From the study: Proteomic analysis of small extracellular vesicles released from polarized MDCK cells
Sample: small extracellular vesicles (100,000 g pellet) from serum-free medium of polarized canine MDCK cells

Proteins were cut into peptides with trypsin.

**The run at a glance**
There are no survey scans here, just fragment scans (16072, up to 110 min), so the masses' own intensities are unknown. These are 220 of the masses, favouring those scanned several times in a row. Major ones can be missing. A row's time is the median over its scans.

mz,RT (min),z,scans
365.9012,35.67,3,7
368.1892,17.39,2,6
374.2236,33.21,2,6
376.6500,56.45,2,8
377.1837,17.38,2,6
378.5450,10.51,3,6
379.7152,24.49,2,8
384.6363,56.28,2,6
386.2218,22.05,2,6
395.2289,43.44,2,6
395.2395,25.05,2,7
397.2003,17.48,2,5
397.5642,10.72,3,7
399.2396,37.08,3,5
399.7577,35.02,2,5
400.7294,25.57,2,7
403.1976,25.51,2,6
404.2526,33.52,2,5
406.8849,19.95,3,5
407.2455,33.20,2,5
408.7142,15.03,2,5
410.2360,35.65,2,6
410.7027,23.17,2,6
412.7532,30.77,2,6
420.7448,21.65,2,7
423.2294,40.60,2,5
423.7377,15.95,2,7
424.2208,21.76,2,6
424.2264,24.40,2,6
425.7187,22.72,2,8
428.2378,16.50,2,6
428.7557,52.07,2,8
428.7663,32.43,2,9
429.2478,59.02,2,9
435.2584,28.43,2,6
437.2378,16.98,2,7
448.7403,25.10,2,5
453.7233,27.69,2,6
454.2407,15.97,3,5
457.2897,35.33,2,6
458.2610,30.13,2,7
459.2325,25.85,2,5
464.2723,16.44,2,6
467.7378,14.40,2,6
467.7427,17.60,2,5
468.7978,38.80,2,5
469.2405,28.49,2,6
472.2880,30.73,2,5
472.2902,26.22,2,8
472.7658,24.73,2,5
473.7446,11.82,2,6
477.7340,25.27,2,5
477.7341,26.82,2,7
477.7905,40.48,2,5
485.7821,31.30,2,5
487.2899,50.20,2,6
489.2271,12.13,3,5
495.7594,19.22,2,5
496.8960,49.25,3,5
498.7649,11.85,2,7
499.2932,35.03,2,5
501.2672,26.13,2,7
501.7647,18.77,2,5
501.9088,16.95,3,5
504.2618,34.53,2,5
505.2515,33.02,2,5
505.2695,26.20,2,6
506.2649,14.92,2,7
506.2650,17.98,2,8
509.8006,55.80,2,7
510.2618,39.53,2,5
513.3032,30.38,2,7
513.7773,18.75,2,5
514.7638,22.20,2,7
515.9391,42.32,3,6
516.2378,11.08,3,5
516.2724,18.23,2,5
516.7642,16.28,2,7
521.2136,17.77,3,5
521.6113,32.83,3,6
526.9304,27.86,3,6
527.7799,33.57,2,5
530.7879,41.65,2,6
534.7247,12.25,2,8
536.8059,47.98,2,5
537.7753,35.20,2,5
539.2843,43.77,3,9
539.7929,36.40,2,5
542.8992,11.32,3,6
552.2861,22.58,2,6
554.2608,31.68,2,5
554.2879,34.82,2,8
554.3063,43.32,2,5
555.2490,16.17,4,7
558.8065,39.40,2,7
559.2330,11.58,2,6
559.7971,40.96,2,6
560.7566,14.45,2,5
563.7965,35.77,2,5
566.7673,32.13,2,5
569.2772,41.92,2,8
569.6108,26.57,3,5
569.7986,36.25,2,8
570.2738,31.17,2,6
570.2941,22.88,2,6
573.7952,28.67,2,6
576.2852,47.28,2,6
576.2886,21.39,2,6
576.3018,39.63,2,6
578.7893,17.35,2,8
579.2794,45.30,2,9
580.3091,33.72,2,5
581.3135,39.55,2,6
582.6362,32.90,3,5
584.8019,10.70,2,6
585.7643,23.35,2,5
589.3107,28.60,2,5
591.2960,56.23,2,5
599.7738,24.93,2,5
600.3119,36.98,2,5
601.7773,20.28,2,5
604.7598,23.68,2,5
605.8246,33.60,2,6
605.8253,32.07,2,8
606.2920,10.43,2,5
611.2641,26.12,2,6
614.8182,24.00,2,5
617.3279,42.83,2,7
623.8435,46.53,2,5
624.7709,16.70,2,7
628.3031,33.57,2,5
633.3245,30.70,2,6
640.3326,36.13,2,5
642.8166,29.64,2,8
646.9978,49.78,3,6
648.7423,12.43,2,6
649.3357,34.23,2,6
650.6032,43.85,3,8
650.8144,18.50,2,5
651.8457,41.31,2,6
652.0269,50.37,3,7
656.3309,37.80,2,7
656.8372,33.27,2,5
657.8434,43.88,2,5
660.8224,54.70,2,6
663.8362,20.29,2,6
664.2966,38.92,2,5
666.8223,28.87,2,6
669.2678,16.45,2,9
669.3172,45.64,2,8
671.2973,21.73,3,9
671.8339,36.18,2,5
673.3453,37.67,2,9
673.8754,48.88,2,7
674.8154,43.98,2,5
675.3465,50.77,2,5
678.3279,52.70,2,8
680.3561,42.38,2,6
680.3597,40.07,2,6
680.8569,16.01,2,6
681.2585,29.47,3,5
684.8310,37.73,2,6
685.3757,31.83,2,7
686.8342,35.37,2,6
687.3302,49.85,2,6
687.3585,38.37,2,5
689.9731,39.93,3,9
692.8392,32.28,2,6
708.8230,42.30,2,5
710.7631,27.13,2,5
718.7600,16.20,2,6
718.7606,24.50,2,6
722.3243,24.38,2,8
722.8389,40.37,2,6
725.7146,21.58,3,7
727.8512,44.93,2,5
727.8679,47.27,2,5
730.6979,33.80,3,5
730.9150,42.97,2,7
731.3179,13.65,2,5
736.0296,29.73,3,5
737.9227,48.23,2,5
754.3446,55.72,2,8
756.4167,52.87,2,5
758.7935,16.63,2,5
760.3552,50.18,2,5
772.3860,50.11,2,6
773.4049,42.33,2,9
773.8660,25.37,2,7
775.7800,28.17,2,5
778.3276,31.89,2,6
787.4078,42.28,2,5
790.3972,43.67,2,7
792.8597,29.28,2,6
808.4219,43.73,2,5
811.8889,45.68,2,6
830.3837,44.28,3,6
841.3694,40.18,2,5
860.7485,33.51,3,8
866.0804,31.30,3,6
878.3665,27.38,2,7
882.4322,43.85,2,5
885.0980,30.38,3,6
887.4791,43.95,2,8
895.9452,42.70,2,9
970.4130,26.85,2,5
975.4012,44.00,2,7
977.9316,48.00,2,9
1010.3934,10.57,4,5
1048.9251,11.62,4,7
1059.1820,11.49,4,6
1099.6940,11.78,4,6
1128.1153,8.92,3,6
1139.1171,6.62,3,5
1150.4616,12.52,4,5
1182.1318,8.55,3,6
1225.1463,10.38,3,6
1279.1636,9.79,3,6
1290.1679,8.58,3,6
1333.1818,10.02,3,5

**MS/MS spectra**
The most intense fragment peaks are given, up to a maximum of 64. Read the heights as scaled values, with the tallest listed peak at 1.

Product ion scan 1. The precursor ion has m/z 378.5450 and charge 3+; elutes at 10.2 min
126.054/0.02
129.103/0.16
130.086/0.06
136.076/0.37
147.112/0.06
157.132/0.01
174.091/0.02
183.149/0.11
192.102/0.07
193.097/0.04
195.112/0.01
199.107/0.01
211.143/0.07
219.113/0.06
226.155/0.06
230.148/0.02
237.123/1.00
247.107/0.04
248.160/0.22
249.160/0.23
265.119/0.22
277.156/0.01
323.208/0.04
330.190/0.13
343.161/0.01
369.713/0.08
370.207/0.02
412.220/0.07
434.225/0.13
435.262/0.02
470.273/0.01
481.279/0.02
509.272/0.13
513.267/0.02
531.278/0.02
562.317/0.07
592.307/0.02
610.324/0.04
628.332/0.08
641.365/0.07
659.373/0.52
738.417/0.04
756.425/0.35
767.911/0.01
Top candidate: TYIPPKGETK
Reliability: 0.99
Source protein: High mobility group protein B1 (HMGB1, Q6YKA4)
Marked peaks: {"129.103": "y1-H2O+", "130.086": "y1-NH3+", "136.076": "immonium Y", "147.112": "y1+", "183.149": "internal-IP-CO", "195.112": "internal-PP", "211.143": "internal-IP", "226.155": "internal-PK", "230.148": "y2-H2O+", "237.123": "a2+", "247.107": "b2-H2O+", "248.160": "y2+", "249.160": "internal-YI-CO", "265.119": "b2+", "277.156": "internal-YI", "323.208": "internal-PPK", "330.190": "y6++", "369.713": "y7-H2O++", "370.207": "b7-H2O++", "412.220": "internal-PKGE", "434.225": "y4+", "435.262": "y8++", "509.272": "internal-PPKGE", "513.267": "internal-PKGET", "562.317": "y5+", "610.324": "internal-PPKGET", "641.365": "y6-H2O+", "659.373": "y6+", "738.417": "y7-H2O+", "756.425": "y7+"}

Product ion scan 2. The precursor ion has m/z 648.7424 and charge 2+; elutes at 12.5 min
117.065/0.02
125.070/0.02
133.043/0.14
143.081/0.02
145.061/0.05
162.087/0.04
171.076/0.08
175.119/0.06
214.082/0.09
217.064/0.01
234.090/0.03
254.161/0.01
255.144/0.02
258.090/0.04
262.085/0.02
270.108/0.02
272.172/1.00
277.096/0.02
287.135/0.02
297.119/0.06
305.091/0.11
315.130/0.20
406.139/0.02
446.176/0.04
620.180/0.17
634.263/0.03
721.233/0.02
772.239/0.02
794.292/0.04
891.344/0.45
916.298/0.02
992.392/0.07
Top candidate: SGC(cam)TPC(cam)SC(cam)DPR
Reliability: 0.99
Source protein: Agrin (AGRN, A0A8C0Q319)
Marked peaks: {"117.065": "a2+", "133.043": "immonium C(cam)", "145.061": "b2+", "175.119": "y1+", "234.090": "internal-C(cam)T-CO", "254.161": "y2-H2O+", "255.144": "y2-NH3+", "258.090": "internal-PC(cam)", "262.085": "internal-C(cam)T", "272.172": "y2+", "277.096": "a3+", "305.091": "b3+", "406.139": "b4+", "446.176": "y7++", "620.180": "internal-PC(cam)SC(cam)D", "634.263": "y5+", "794.292": "y6+", "891.344": "y7+", "992.392": "y8+"}

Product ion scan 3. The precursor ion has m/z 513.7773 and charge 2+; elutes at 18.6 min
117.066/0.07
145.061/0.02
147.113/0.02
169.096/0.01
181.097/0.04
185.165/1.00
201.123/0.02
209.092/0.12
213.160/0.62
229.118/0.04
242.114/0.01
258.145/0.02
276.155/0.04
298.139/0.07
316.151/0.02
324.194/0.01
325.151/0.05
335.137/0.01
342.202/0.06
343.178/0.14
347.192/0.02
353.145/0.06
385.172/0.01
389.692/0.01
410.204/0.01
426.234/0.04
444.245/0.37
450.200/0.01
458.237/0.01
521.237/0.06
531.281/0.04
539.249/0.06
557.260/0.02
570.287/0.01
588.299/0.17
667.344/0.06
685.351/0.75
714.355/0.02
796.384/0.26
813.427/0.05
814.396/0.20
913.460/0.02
Top candidate: LVEPGSPAEK
Reliability: 0.99
Source protein: Na(+)/H(+) exchange regulatory cofactor NHE-RF (NHERF1, A0A8P0SA85)
Marked peaks: {"117.066": "internal-GS-CO", "145.061": "internal-GS", "147.113": "y1+", "169.096": "internal-PA", "185.165": "a2+", "201.123": "internal-VE-CO", "213.160": "b2+", "229.118": "internal-VE", "242.114": "internal-PGS", "258.145": "y2-H2O+", "276.155": "y2+", "298.139": "internal-PAE", "324.194": "b3-H2O+", "342.202": "b3+", "343.178": "y7++", "347.192": "y3+", "385.172": "internal-SPAE", "410.204": "internal-PGSPA", "426.234": "y4-H2O+", "444.245": "y4+", "531.281": "y5+", "539.249": "internal-PGSPAE", "570.287": "y6-H2O+", "588.299": "y6+", "667.344": "y7-H2O+", "685.351": "y7+", "796.384": "y8-H2O+", "814.396": "y8+", "913.460": "y9+"}

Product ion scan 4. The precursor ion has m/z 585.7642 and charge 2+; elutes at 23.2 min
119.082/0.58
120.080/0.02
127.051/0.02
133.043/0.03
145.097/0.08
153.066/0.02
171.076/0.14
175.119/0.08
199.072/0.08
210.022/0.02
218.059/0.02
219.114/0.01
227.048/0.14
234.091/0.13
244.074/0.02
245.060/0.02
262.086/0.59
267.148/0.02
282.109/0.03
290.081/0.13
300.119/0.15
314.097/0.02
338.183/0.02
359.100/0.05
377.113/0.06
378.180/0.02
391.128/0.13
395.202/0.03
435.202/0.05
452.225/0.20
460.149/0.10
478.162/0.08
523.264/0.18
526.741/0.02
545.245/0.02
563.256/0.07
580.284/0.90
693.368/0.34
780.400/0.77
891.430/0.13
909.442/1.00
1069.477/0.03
Top candidate: TC(cam)ESLGAGGYR
Reliability: 0.99
Source protein: Basement membrane-specific heparan sulfate proteoglycan core protein (HSPG2, A0A8C0M575)
Marked peaks: {"133.043": "immonium C(cam)", "175.119": "y1+", "234.091": "a2+", "244.074": "b2-H2O+", "262.086": "b2+", "290.081": "internal-C(cam)E", "338.183": "y2+", "359.100": "internal-C(cam)ES-H2O", "377.113": "internal-C(cam)ES", "378.180": "y3-NH3+", "391.128": "b3+", "395.202": "y3+", "435.202": "y4-NH3+", "452.225": "y4+", "460.149": "b4-H2O+", "478.162": "b4+", "523.264": "y5+", "563.256": "y6-NH3+", "580.284": "y6+", "693.368": "y7+", "780.400": "y8+", "891.430": "y9-H2O+", "909.442": "y9+", "1069.477": "y10+"}

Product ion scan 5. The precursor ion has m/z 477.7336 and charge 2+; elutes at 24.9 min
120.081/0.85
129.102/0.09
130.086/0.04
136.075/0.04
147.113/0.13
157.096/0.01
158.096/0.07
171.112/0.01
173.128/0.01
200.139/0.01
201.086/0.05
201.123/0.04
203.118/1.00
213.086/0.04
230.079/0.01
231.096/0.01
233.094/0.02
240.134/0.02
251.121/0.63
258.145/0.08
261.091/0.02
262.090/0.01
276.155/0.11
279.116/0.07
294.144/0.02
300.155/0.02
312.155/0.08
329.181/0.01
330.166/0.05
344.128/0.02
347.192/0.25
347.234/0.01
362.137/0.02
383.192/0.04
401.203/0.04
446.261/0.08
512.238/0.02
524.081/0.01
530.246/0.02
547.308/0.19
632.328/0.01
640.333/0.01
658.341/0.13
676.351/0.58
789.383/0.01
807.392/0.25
Top candidate: FMETVAEK
Reliability: 0.99
Source protein: Clusterin (CLU, P25473)
Marked peaks: {"120.081": "immonium F", "129.102": "y1-H2O+", "130.086": "y1-NH3+", "147.113": "y1+", "171.112": "internal-VA", "173.128": "internal-TV-CO", "201.086": "internal-AE", "201.123": "internal-TV", "213.086": "internal-ET-H2O", "231.096": "internal-ET", "233.094": "internal-ME-CO", "251.121": "a2+", "258.145": "y2-H2O+", "261.091": "internal-ME", "276.155": "y2+", "279.116": "b2+", "300.155": "internal-VAE", "329.181": "y3-H2O+", "330.166": "y3-NH3+", "344.128": "internal-MET-H2O", "347.192": "y3+", "362.137": "internal-MET", "401.203": "internal-ETVA", "446.261": "y4+", "547.308": "y5+", "658.341": "y6-H2O+", "676.351": "y6+", "789.383": "y7-H2O+", "807.392": "y7+"}

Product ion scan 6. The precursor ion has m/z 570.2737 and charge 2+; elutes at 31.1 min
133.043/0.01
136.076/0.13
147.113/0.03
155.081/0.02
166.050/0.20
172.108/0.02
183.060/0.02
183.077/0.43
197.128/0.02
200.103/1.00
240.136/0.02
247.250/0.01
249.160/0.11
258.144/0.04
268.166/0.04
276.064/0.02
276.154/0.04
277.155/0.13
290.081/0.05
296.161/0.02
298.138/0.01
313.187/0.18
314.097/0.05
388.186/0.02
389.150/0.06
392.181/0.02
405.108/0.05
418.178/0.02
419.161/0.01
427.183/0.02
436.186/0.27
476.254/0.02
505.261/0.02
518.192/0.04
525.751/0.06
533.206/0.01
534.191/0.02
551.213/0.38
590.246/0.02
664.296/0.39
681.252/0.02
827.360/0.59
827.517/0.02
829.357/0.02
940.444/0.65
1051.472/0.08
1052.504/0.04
Top candidate: AQLYIDC(cam)EK
Reliability: 0.99
Source protein: Thrombospondin-1 (THBS1, A0A8I3PPU8)
Marked peaks: {"133.043": "immonium C(cam)", "136.076": "immonium Y", "147.113": "y1+", "172.108": "a2+", "183.077": "b2-NH3+", "200.103": "b2+", "249.160": "internal-LY-CO", "258.144": "y2-H2O+", "276.064": "internal-DC(cam)", "276.154": "y2+", "277.155": "internal-LY", "290.081": "internal-C(cam)E", "296.161": "b3-NH3+", "313.187": "b3+", "389.150": "internal-IDC(cam)", "392.181": "internal-YID", "405.108": "internal-DC(cam)E", "418.178": "y3-H2O+", "419.161": "y3-NH3+", "436.186": "y3+", "476.254": "b4+", "518.192": "internal-IDC(cam)E", "525.751": "y8-H2O++", "533.206": "y4-H2O+", "534.191": "y4-NH3+", "551.213": "y4+", "664.296": "y5+", "827.360": "y6+", "940.444": "y7+", "1051.472": "y8-NH3+"}

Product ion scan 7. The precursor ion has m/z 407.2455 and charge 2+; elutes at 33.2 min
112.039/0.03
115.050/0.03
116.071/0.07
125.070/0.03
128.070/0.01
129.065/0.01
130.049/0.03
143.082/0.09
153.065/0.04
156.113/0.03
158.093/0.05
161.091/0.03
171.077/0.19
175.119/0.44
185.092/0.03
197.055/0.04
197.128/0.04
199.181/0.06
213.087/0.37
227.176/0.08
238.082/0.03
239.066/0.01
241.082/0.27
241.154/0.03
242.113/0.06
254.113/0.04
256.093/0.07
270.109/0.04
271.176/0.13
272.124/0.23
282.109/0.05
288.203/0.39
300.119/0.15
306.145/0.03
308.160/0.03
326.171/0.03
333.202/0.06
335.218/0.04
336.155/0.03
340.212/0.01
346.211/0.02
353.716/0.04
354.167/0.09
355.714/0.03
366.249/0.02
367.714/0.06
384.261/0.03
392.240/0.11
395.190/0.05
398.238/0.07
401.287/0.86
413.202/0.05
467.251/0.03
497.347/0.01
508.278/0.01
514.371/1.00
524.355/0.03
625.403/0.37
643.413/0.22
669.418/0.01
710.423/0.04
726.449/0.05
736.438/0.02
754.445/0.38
Top candidate: (pyro)-QTLSILR
Reliability: 0.50
Also possible: (pyro)-QTLSLLR, probability 0.50
The I/L forms fit the peaks equally well.
Source protein: EMAP like 5 (EML5, A0A8C0PZS8)
Marked peaks for the first candidate: {"112.039": "b1+", "158.093": "y1-NH3+", "175.119": "y1+", "185.092": "a2+", "213.087": "b2+", "271.176": "y2-NH3+", "288.203": "y2+", "308.160": "b3-H2O+", "326.171": "b3+", "384.261": "y3-NH3+", "395.190": "b4-H2O+", "398.238": "parent-H2O++", "401.287": "y3+", "413.202": "b4+", "508.278": "b5-H2O+"}

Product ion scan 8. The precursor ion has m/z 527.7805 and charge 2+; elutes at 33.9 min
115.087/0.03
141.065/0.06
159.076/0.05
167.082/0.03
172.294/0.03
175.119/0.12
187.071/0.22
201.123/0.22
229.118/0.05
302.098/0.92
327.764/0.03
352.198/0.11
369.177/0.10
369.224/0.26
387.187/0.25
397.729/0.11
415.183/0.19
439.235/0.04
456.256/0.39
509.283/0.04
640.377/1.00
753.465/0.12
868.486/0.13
Top candidate: ADDILASPPR
Reliability: 0.99
Source protein: Collagen alpha-1(XVIII) chain (A0A8C0MMP1)
Marked peaks: {"159.076": "a2+", "175.119": "y1+", "187.071": "b2+", "201.123": "internal-DI-CO", "229.118": "internal-DI", "302.098": "b3+", "352.198": "y3-NH3+", "369.224": "y3+", "387.187": "a4+", "415.183": "b4+", "456.256": "y4+", "509.283": "y5-H2O+", "640.377": "y6+", "753.465": "y7+", "868.486": "y8+"}

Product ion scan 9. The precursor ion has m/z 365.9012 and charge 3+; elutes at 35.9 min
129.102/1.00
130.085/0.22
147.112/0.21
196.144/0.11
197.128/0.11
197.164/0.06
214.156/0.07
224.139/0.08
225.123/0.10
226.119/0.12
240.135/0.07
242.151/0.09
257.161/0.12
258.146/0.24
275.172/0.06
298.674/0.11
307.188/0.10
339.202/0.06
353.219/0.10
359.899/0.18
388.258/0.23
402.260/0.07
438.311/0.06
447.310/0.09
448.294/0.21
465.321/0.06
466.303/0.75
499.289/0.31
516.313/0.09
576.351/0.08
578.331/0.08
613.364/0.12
Top candidate: QLKLPQIQK
Reliability: 0.99
Source protein: Charged multivesicular body protein 2A (CHMP2A, A0A8C0R9T3)
Marked peaks: {"129.102": "y1-H2O+", "130.085": "y1-NH3+", "147.112": "y1+", "214.156": "a2+", "224.139": "b2-H2O+", "225.123": "b2-NH3+", "226.119": "internal-PQ", "242.151": "b2+", "257.161": "y2-H2O+", "258.146": "y2-NH3+", "275.172": "y2+", "298.674": "y5-NH3++", "307.188": "y5++", "339.202": "internal-LPQ", "353.219": "b3-NH3+", "359.899": "parent-H2O+++", "388.258": "y3+", "402.260": "b7-H2O++", "465.321": "b4-H2O+", "466.303": "b4-NH3+", "499.289": "y4-NH3+", "516.313": "y4+", "613.364": "y5+"}

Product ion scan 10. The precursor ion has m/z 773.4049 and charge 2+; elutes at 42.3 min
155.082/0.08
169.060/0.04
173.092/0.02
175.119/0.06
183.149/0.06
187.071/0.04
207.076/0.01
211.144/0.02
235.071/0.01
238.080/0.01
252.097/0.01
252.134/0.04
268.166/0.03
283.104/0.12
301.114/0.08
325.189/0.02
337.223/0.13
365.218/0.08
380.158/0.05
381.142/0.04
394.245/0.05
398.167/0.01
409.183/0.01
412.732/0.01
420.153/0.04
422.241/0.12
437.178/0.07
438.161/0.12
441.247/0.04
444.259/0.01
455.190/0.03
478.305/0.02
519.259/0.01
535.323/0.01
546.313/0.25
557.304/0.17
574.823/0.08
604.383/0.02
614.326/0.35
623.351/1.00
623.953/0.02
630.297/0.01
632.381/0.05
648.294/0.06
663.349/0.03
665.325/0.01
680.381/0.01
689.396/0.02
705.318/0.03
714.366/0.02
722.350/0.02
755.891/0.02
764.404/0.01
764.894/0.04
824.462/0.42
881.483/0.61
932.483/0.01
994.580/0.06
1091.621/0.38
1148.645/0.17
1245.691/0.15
Top candidate: EGNPGPLGPIGP(ox)P(ox)GVR
Reliability: 0.75
Also possible: anything else, probability 0.25
Source protein: Collagen type V alpha 2 chain (COL5A2, A0A8C0N620), if the peptide is right
Marked peaks: {"155.082": "internal-PG", "169.060": "b2-H2O+", "175.119": "y1+", "183.149": "internal-PL-CO", "187.071": "b2+", "211.144": "internal-PL", "252.134": "internal-PGP", "268.166": "internal-GPL", "283.104": "b3-H2O+", "301.114": "b3+", "325.189": "internal-GPLG", "365.218": "internal-PGPL", "380.158": "b4-H2O+", "381.142": "b4-NH3+", "398.167": "b4+", "412.732": "y8++", "422.241": "internal-PGPLG", "437.178": "b5-H2O+", "438.161": "b5-NH3+", "441.247": "y9++", "444.259": "y4+", "455.190": "b5+", "478.305": "internal-PLGPI", "535.323": "internal-PLGPIG", "546.313": "y11++", "557.304": "y5+", "574.823": "y12++", "614.326": "y6+", "623.351": "y13++", "648.294": "b7-NH3+", "665.325": "b7+", "680.381": "y14++", "705.318": "b8-NH3+", "722.350": "b8+", "764.404": "parent-H2O++", "764.894": "parent-NH3++", "824.462": "y8+", "881.483": "y9+", "932.483": "b10+", "994.580": "y10+", "1091.621": "y11+", "1148.645": "y12+", "1245.691": "y13+"}

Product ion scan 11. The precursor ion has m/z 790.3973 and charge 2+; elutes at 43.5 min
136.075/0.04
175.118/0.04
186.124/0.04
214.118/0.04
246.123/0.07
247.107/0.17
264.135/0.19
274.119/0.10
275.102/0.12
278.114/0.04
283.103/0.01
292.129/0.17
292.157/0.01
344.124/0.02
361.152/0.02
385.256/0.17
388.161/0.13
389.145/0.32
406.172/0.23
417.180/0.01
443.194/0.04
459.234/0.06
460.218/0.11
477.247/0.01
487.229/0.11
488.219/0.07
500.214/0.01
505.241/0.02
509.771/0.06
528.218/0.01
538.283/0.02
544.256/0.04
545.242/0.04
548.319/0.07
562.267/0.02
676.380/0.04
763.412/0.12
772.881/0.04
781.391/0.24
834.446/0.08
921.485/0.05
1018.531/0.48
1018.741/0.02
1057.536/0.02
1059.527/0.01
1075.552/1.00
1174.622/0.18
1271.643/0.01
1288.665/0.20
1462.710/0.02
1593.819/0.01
Top candidate: QYNVGPSASQYPLR
Reliability: 0.99
Source protein: Fibronectin (FN1, Q28275)
Marked peaks: {"136.075": "immonium Y", "175.118": "y1+", "186.124": "internal-NV-CO", "214.118": "internal-NV", "264.135": "a2+", "274.119": "b2-H2O+", "275.102": "b2-NH3+", "278.114": "internal-YN", "292.129": "b2+", "385.256": "y3+", "388.161": "b3-H2O+", "389.145": "b3-NH3+", "406.172": "b3+", "477.247": "a4+", "487.229": "b4-H2O+", "488.219": "b4-NH3+", "505.241": "b4+", "509.771": "y9++", "538.283": "y10++", "544.256": "b5-H2O+", "545.242": "b5-NH3+", "548.319": "y4+", "562.267": "b5+", "676.380": "y5+", "763.412": "y6+", "781.391": "parent-H2O++", "834.446": "y7+", "921.485": "y8+", "1018.531": "y9+", "1057.536": "y10-H2O+", "1075.552": "y10+", "1174.622": "y11+", "1271.643": "y12-NH3+", "1288.665": "y12+"}

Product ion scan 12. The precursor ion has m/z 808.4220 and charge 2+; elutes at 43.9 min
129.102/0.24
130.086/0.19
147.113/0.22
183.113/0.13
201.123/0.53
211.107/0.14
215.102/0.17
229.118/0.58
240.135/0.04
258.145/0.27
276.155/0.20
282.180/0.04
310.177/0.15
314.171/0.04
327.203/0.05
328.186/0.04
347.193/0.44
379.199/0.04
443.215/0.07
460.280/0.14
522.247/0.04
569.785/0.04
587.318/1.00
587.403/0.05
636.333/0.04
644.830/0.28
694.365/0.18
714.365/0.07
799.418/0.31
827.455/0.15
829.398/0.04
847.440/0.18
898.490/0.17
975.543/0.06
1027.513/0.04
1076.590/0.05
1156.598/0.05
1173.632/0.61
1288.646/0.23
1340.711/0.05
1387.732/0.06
Top candidate: EVVDPTKC(cam)NLLAEK
Reliability: 0.99
Source protein: Alpha-2-HS-glycoprotein (AHSG, P12763, Bos taurus), a common contaminant
Marked peaks: {"129.102": "y1-H2O+", "130.086": "y1-NH3+", "147.113": "y1+", "201.123": "a2+", "211.107": "b2-H2O+", "215.102": "internal-VD", "229.118": "b2+", "258.145": "y2-H2O+", "276.155": "y2+", "310.177": "b3-H2O+", "314.171": "internal-VVD", "327.203": "internal-PTK", "328.186": "b3+", "347.193": "y3+", "443.215": "b4+", "460.280": "y4+", "522.247": "b9++", "569.785": "b10-H2O++", "587.318": "y10++", "644.830": "y11++", "694.365": "y12++", "714.365": "internal-PTKC(cam)NL", "799.418": "parent-H2O++", "847.440": "y7+", "975.543": "y8+", "1076.590": "y9+", "1156.598": "y10-NH3+", "1173.632": "y10+", "1288.646": "y11+", "1340.711": "b12+", "1387.732": "y12+"}

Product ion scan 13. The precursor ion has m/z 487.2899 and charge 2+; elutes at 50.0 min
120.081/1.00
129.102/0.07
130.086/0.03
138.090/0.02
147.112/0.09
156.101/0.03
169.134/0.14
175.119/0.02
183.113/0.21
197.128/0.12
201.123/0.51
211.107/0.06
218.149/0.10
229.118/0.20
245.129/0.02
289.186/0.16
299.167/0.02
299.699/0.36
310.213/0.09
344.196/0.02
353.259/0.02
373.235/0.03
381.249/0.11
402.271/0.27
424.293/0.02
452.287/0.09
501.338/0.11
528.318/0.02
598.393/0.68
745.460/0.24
Top candidate: EVFPVLAAK
Reliability: 0.99
Source protein: Programmed cell death 6-interacting protein (PDCD6IP, A0A8C0PIN7)
Marked peaks: {"120.081": "immonium F", "129.102": "y1-H2O+", "130.086": "y1-NH3+", "147.112": "y1+", "169.134": "internal-PV-CO", "197.128": "internal-PV", "201.123": "a2+", "211.107": "b2-H2O+", "218.149": "y2+", "229.118": "b2+", "245.129": "internal-FP", "289.186": "y3+", "299.699": "y6++", "310.213": "internal-PVL", "344.196": "internal-VFP", "373.235": "y7++", "381.249": "internal-PVLA", "402.271": "y4+", "452.287": "internal-PVLAA", "501.338": "y5+", "598.393": "y6+", "745.460": "y7+"}

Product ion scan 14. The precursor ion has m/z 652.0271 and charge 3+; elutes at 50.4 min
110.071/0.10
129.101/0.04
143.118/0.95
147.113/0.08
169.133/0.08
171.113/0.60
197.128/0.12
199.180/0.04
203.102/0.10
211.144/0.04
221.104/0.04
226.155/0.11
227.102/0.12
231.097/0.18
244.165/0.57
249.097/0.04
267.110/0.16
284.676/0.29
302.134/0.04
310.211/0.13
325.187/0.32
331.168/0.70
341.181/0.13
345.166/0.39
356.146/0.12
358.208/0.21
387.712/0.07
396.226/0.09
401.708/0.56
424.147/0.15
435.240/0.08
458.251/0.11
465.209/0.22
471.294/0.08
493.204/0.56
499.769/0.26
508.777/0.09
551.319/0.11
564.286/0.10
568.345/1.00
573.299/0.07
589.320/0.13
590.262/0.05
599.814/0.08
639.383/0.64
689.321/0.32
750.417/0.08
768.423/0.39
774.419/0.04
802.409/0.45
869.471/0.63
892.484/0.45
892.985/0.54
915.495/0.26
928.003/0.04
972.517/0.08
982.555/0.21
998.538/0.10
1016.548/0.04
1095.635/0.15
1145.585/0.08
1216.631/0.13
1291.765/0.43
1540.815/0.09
Top candidate: VAPEEHPVLLTEAPLNPK
Reliability: 0.98
Source protein: Actin, cytoplasmic 1 (ACTB, O18840)
Marked peaks: {"110.071": "immonium H", "129.101": "y1-H2O+", "143.118": "a2+", "147.113": "y1+", "169.133": "internal-PV-CO", "171.113": "b2+", "197.128": "internal-PV", "203.102": "internal-TE-CO", "211.144": "internal-PL", "226.155": "y2-H2O+", "227.102": "internal-PE", "231.097": "internal-TE", "244.165": "y2+", "249.097": "internal-EH-H2O", "267.110": "internal-EH", "284.676": "y5++", "302.134": "internal-TEA", "310.211": "internal-PVL", "325.187": "internal-PLN", "341.181": "y3-NH3+", "356.146": "internal-PEE", "358.208": "y3+", "396.226": "internal-APLN", "435.240": "y8++", "471.294": "y4+", "493.204": "internal-PEEH", "551.319": "y5-NH3+", "568.345": "y5+", "639.383": "y6+", "689.321": "internal-PEEHPV", "750.417": "y7-H2O+", "768.423": "y7+", "869.471": "y8+", "892.484": "y16++", "892.985": "y16++ iso1", "928.003": "y17++", "972.517": "b9+", "982.555": "y9+", "1095.635": "y10+", "1291.765": "y12+"}

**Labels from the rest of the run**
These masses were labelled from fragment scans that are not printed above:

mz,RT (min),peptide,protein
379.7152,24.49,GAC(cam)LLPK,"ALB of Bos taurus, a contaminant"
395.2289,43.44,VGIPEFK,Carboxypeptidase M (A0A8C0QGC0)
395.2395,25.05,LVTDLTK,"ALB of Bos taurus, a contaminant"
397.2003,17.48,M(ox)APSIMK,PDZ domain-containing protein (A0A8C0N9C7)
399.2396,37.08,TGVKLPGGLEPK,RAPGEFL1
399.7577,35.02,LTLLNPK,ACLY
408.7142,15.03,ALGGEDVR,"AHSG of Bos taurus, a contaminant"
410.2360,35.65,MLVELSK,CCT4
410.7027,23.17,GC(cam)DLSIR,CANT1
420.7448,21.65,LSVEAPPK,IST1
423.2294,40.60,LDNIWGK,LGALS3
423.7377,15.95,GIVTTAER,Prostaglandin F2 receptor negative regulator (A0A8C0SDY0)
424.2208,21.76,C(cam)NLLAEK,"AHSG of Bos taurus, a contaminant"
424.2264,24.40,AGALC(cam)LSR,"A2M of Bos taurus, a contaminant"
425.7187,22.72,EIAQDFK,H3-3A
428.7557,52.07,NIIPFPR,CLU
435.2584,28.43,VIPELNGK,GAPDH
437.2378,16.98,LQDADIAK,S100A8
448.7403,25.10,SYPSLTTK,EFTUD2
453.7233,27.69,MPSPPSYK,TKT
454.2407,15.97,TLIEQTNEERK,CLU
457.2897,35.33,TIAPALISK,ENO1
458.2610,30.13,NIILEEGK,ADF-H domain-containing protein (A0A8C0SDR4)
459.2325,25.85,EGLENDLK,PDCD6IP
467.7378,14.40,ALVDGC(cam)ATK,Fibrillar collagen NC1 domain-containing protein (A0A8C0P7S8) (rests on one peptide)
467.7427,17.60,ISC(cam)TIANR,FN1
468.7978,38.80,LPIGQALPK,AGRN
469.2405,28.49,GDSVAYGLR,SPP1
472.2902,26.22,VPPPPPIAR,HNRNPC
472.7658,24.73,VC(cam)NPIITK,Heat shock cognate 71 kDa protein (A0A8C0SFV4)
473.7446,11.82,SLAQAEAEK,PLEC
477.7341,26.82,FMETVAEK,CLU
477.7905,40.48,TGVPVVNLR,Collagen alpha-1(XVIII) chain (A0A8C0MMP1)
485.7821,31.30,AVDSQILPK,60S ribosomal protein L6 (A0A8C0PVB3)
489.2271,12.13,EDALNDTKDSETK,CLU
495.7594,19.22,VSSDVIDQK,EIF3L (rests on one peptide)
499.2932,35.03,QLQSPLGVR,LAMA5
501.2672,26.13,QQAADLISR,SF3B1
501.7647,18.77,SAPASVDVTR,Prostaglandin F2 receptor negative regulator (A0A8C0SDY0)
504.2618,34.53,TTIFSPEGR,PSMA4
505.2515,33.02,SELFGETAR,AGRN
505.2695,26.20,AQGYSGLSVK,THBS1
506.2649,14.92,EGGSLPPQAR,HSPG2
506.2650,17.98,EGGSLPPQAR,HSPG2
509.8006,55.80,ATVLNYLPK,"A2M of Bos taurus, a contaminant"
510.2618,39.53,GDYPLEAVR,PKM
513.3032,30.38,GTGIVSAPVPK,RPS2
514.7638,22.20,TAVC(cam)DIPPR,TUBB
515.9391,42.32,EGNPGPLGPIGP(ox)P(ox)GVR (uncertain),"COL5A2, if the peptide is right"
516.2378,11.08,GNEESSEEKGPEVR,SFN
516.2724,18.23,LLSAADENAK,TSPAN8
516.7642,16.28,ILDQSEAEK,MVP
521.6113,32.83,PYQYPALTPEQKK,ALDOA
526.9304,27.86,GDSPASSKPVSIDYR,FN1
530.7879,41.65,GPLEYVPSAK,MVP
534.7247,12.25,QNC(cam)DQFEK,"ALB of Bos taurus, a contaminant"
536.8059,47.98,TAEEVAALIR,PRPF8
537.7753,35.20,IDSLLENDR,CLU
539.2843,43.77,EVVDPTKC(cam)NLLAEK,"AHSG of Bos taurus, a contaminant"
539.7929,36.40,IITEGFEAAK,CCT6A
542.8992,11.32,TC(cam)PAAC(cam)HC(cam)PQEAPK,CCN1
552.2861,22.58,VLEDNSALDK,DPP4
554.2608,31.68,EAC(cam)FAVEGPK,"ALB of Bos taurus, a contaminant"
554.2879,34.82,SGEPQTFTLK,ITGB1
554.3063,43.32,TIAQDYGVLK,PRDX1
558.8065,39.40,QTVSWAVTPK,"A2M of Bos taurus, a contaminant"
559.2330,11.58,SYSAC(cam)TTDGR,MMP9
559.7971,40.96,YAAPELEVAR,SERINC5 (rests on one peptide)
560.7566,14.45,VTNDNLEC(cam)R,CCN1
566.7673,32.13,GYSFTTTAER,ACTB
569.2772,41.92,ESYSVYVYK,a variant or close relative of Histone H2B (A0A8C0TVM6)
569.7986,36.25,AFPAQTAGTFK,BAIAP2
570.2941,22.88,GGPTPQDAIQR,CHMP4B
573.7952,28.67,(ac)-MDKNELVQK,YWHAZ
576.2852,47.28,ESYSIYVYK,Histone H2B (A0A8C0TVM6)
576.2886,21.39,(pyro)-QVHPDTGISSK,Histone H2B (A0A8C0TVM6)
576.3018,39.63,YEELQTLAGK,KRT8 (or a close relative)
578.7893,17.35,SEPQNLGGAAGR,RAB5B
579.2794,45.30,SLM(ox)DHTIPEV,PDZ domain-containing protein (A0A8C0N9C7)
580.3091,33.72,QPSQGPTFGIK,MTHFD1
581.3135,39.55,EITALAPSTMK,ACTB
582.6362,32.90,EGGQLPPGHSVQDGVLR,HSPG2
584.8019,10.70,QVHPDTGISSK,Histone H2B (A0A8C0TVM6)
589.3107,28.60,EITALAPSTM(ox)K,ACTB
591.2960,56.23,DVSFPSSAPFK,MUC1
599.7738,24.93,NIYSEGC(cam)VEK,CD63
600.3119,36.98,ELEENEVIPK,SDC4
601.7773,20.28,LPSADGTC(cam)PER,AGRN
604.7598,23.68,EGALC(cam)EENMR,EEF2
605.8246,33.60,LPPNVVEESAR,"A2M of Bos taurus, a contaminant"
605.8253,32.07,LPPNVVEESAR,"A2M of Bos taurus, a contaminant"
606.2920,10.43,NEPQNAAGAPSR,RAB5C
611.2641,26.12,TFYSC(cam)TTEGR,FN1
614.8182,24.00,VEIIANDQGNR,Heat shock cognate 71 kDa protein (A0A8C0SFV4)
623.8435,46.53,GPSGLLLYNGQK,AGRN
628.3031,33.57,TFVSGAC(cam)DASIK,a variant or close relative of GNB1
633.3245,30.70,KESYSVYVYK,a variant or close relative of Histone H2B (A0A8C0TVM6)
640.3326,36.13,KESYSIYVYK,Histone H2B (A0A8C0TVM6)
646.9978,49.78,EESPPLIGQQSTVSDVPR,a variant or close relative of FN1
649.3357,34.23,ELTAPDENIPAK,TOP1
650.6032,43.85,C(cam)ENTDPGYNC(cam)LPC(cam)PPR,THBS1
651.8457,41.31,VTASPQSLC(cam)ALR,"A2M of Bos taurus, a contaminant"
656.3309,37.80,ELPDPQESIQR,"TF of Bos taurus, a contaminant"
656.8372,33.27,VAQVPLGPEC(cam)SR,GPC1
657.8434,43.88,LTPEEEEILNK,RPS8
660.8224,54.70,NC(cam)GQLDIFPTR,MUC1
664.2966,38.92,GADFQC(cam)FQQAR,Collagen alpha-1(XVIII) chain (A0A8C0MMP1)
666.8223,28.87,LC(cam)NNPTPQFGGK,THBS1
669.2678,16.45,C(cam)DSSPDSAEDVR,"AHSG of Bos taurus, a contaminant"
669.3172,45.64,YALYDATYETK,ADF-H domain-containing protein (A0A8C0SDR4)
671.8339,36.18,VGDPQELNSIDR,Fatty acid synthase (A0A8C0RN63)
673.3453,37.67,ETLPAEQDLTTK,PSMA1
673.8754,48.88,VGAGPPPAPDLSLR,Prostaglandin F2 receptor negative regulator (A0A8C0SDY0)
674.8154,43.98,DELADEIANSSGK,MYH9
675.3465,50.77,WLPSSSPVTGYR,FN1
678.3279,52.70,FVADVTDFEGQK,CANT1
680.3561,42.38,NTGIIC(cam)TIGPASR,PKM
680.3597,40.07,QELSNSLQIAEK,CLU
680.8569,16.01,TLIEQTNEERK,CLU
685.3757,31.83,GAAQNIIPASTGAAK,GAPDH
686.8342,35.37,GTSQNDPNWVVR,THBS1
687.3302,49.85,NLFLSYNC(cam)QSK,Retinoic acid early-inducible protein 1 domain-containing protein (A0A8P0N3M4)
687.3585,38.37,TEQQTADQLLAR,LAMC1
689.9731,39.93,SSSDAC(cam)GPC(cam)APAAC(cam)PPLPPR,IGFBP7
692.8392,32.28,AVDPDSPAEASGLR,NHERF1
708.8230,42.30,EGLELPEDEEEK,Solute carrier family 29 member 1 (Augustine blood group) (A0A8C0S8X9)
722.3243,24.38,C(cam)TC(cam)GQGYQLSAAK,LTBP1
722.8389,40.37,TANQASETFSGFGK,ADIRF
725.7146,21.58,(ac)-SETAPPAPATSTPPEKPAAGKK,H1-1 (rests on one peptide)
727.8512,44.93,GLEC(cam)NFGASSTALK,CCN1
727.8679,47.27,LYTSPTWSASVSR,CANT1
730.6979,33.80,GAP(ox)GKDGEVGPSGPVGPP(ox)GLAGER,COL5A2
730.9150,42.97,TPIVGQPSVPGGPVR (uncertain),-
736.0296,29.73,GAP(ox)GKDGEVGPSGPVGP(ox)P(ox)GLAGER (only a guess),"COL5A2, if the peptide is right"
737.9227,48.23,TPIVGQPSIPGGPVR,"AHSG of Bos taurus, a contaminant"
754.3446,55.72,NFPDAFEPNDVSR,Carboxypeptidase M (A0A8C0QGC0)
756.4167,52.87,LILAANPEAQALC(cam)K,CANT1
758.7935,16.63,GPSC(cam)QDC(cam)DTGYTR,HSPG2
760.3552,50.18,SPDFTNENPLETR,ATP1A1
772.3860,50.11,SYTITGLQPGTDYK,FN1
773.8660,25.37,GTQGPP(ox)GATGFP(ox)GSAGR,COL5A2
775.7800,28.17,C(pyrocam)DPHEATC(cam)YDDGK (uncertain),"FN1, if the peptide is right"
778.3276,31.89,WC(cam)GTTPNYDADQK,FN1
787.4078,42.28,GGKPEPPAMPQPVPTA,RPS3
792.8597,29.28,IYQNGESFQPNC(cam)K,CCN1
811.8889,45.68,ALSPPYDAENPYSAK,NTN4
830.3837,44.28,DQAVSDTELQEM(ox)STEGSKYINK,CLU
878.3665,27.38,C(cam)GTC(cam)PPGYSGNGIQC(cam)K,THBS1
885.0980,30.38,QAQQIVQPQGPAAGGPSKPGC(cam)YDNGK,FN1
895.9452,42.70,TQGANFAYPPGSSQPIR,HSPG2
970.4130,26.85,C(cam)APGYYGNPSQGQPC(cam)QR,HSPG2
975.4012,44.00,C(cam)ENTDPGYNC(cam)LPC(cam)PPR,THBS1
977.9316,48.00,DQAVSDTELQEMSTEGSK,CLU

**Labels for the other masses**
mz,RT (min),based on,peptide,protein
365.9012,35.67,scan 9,QLKLPQIQK,CHMP2A
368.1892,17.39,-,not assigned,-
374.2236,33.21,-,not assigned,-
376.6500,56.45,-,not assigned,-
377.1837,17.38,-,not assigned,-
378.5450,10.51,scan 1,TYIPPKGETK,HMGB1
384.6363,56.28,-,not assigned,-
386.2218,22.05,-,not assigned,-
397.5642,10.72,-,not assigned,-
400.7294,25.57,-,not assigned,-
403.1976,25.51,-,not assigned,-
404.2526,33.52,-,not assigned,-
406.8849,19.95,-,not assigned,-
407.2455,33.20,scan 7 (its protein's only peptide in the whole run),(pyro)-QTLSILR (I or L uncertain),EML5 (rests on one peptide)
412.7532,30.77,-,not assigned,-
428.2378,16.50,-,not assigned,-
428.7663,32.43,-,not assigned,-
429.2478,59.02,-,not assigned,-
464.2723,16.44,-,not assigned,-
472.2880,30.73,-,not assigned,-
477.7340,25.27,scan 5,FMETVAEK,CLU
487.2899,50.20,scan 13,EVFPVLAAK,PDCD6IP
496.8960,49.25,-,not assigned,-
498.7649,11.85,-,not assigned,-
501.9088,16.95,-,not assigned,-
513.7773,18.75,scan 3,LVEPGSPAEK,NHERF1
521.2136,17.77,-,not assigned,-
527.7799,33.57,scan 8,ADDILASPPR,Collagen alpha-1(XVIII) chain (A0A8C0MMP1)
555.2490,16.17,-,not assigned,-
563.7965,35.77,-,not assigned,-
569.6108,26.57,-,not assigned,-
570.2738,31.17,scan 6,AQLYIDC(cam)EK,THBS1
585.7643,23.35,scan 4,TC(cam)ESLGAGGYR,HSPG2
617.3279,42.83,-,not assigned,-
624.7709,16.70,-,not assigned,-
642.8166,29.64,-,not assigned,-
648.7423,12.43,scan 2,SGC(cam)TPC(cam)SC(cam)DPR,AGRN
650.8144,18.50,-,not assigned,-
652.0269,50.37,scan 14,VAPEEHPVLLTEAPLNPK,ACTB
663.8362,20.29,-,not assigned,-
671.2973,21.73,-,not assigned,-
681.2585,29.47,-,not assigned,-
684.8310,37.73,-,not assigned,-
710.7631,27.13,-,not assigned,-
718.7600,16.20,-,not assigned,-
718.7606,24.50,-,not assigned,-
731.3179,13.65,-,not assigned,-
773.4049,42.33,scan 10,EGNPGPLGPIGP(ox)P(ox)GVR (uncertain),"COL5A2, if the peptide is right"
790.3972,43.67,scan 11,QYNVGPSASQYPLR,FN1
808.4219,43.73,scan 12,EVVDPTKC(cam)NLLAEK,"AHSG of Bos taurus, a contaminant"
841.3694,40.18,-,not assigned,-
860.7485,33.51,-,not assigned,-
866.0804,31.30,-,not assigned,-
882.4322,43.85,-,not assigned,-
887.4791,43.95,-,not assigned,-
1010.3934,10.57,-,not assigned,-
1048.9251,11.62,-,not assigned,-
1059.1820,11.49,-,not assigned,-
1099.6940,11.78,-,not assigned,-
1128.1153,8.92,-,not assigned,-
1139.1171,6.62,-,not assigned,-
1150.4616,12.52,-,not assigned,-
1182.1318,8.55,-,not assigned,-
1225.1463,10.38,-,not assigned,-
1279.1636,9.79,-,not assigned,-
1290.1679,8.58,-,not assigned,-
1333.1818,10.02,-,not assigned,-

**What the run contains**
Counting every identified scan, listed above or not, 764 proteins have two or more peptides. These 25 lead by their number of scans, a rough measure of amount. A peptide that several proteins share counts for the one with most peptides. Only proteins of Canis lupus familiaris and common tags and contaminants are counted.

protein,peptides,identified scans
"Basement membrane-specific heparan sulfate proteoglycan core protein (HSPG2, A0A8C0M575)",49,190
"Fibronectin (FN1, Q28275)",43,180
Histone H2B (A0A8C0TVM6),30,177
"Clusterin (CLU, P25473)",22,166
"Albumin (ALB, P02769, Bos taurus), a common contaminant",27,142
"Agrin (AGRN, A0A8C0Q319)",41,140
"Alpha-2-macroglobulin (A2M, Q7SIH1, Bos taurus), a common contaminant",28,119
"Thrombospondin-1 (THBS1, A0A8I3PPU8)",22,108
"Myosin-9 (MYH9, Q258K2)",48,102
"Ubiquitin-ribosomal protein eL40 fusion protein (UBA52, P63050)",3,98
"Plectin (PLEC, A0A8P0N4L2)",60,97
"Laminin subunit alpha-5 (LAMA5, A0A8C0Z4K3)",36,79
"Major vault protein (MVP, A0A8C0SNT7)",25,75
"Actin, cytoplasmic 1 (ACTB, O18840)",14,75
"Latent-transforming growth factor beta-binding protein 1 (LTBP1, A0A8P0SBA8)",22,71
"CCN family member 1 (CCN1, A0A8C0NHR9)",18,66
"Galectin-3-binding protein (CANT1, A0A8C0RWJ2)",11,65
"Trypsin (P00761, Sus scrofa), a common contaminant",4,65
"Alpha-2-HS-glycoprotein (AHSG, P12763, Bos taurus), a common contaminant",9,64
"Programmed cell death 6-interacting protein (PDCD6IP, A0A8C0PIN7)",22,59
"Heat shock cognate 71 kDa protein (LOC119873859, A0A8C0SFV4)",15,58
"Na(+)/H(+) exchange regulatory cofactor NHE-RF (NHERF1, A0A8P0SA85)",15,58
"Laminin subunit gamma-1 (LAMC1, A0A8C0M627)",25,55
"Serotransferrin (TF, Q29443, Bos taurus), a common contaminant",19,51
T-complex protein 1 subunit theta (A0A8C0TFJ8),15,50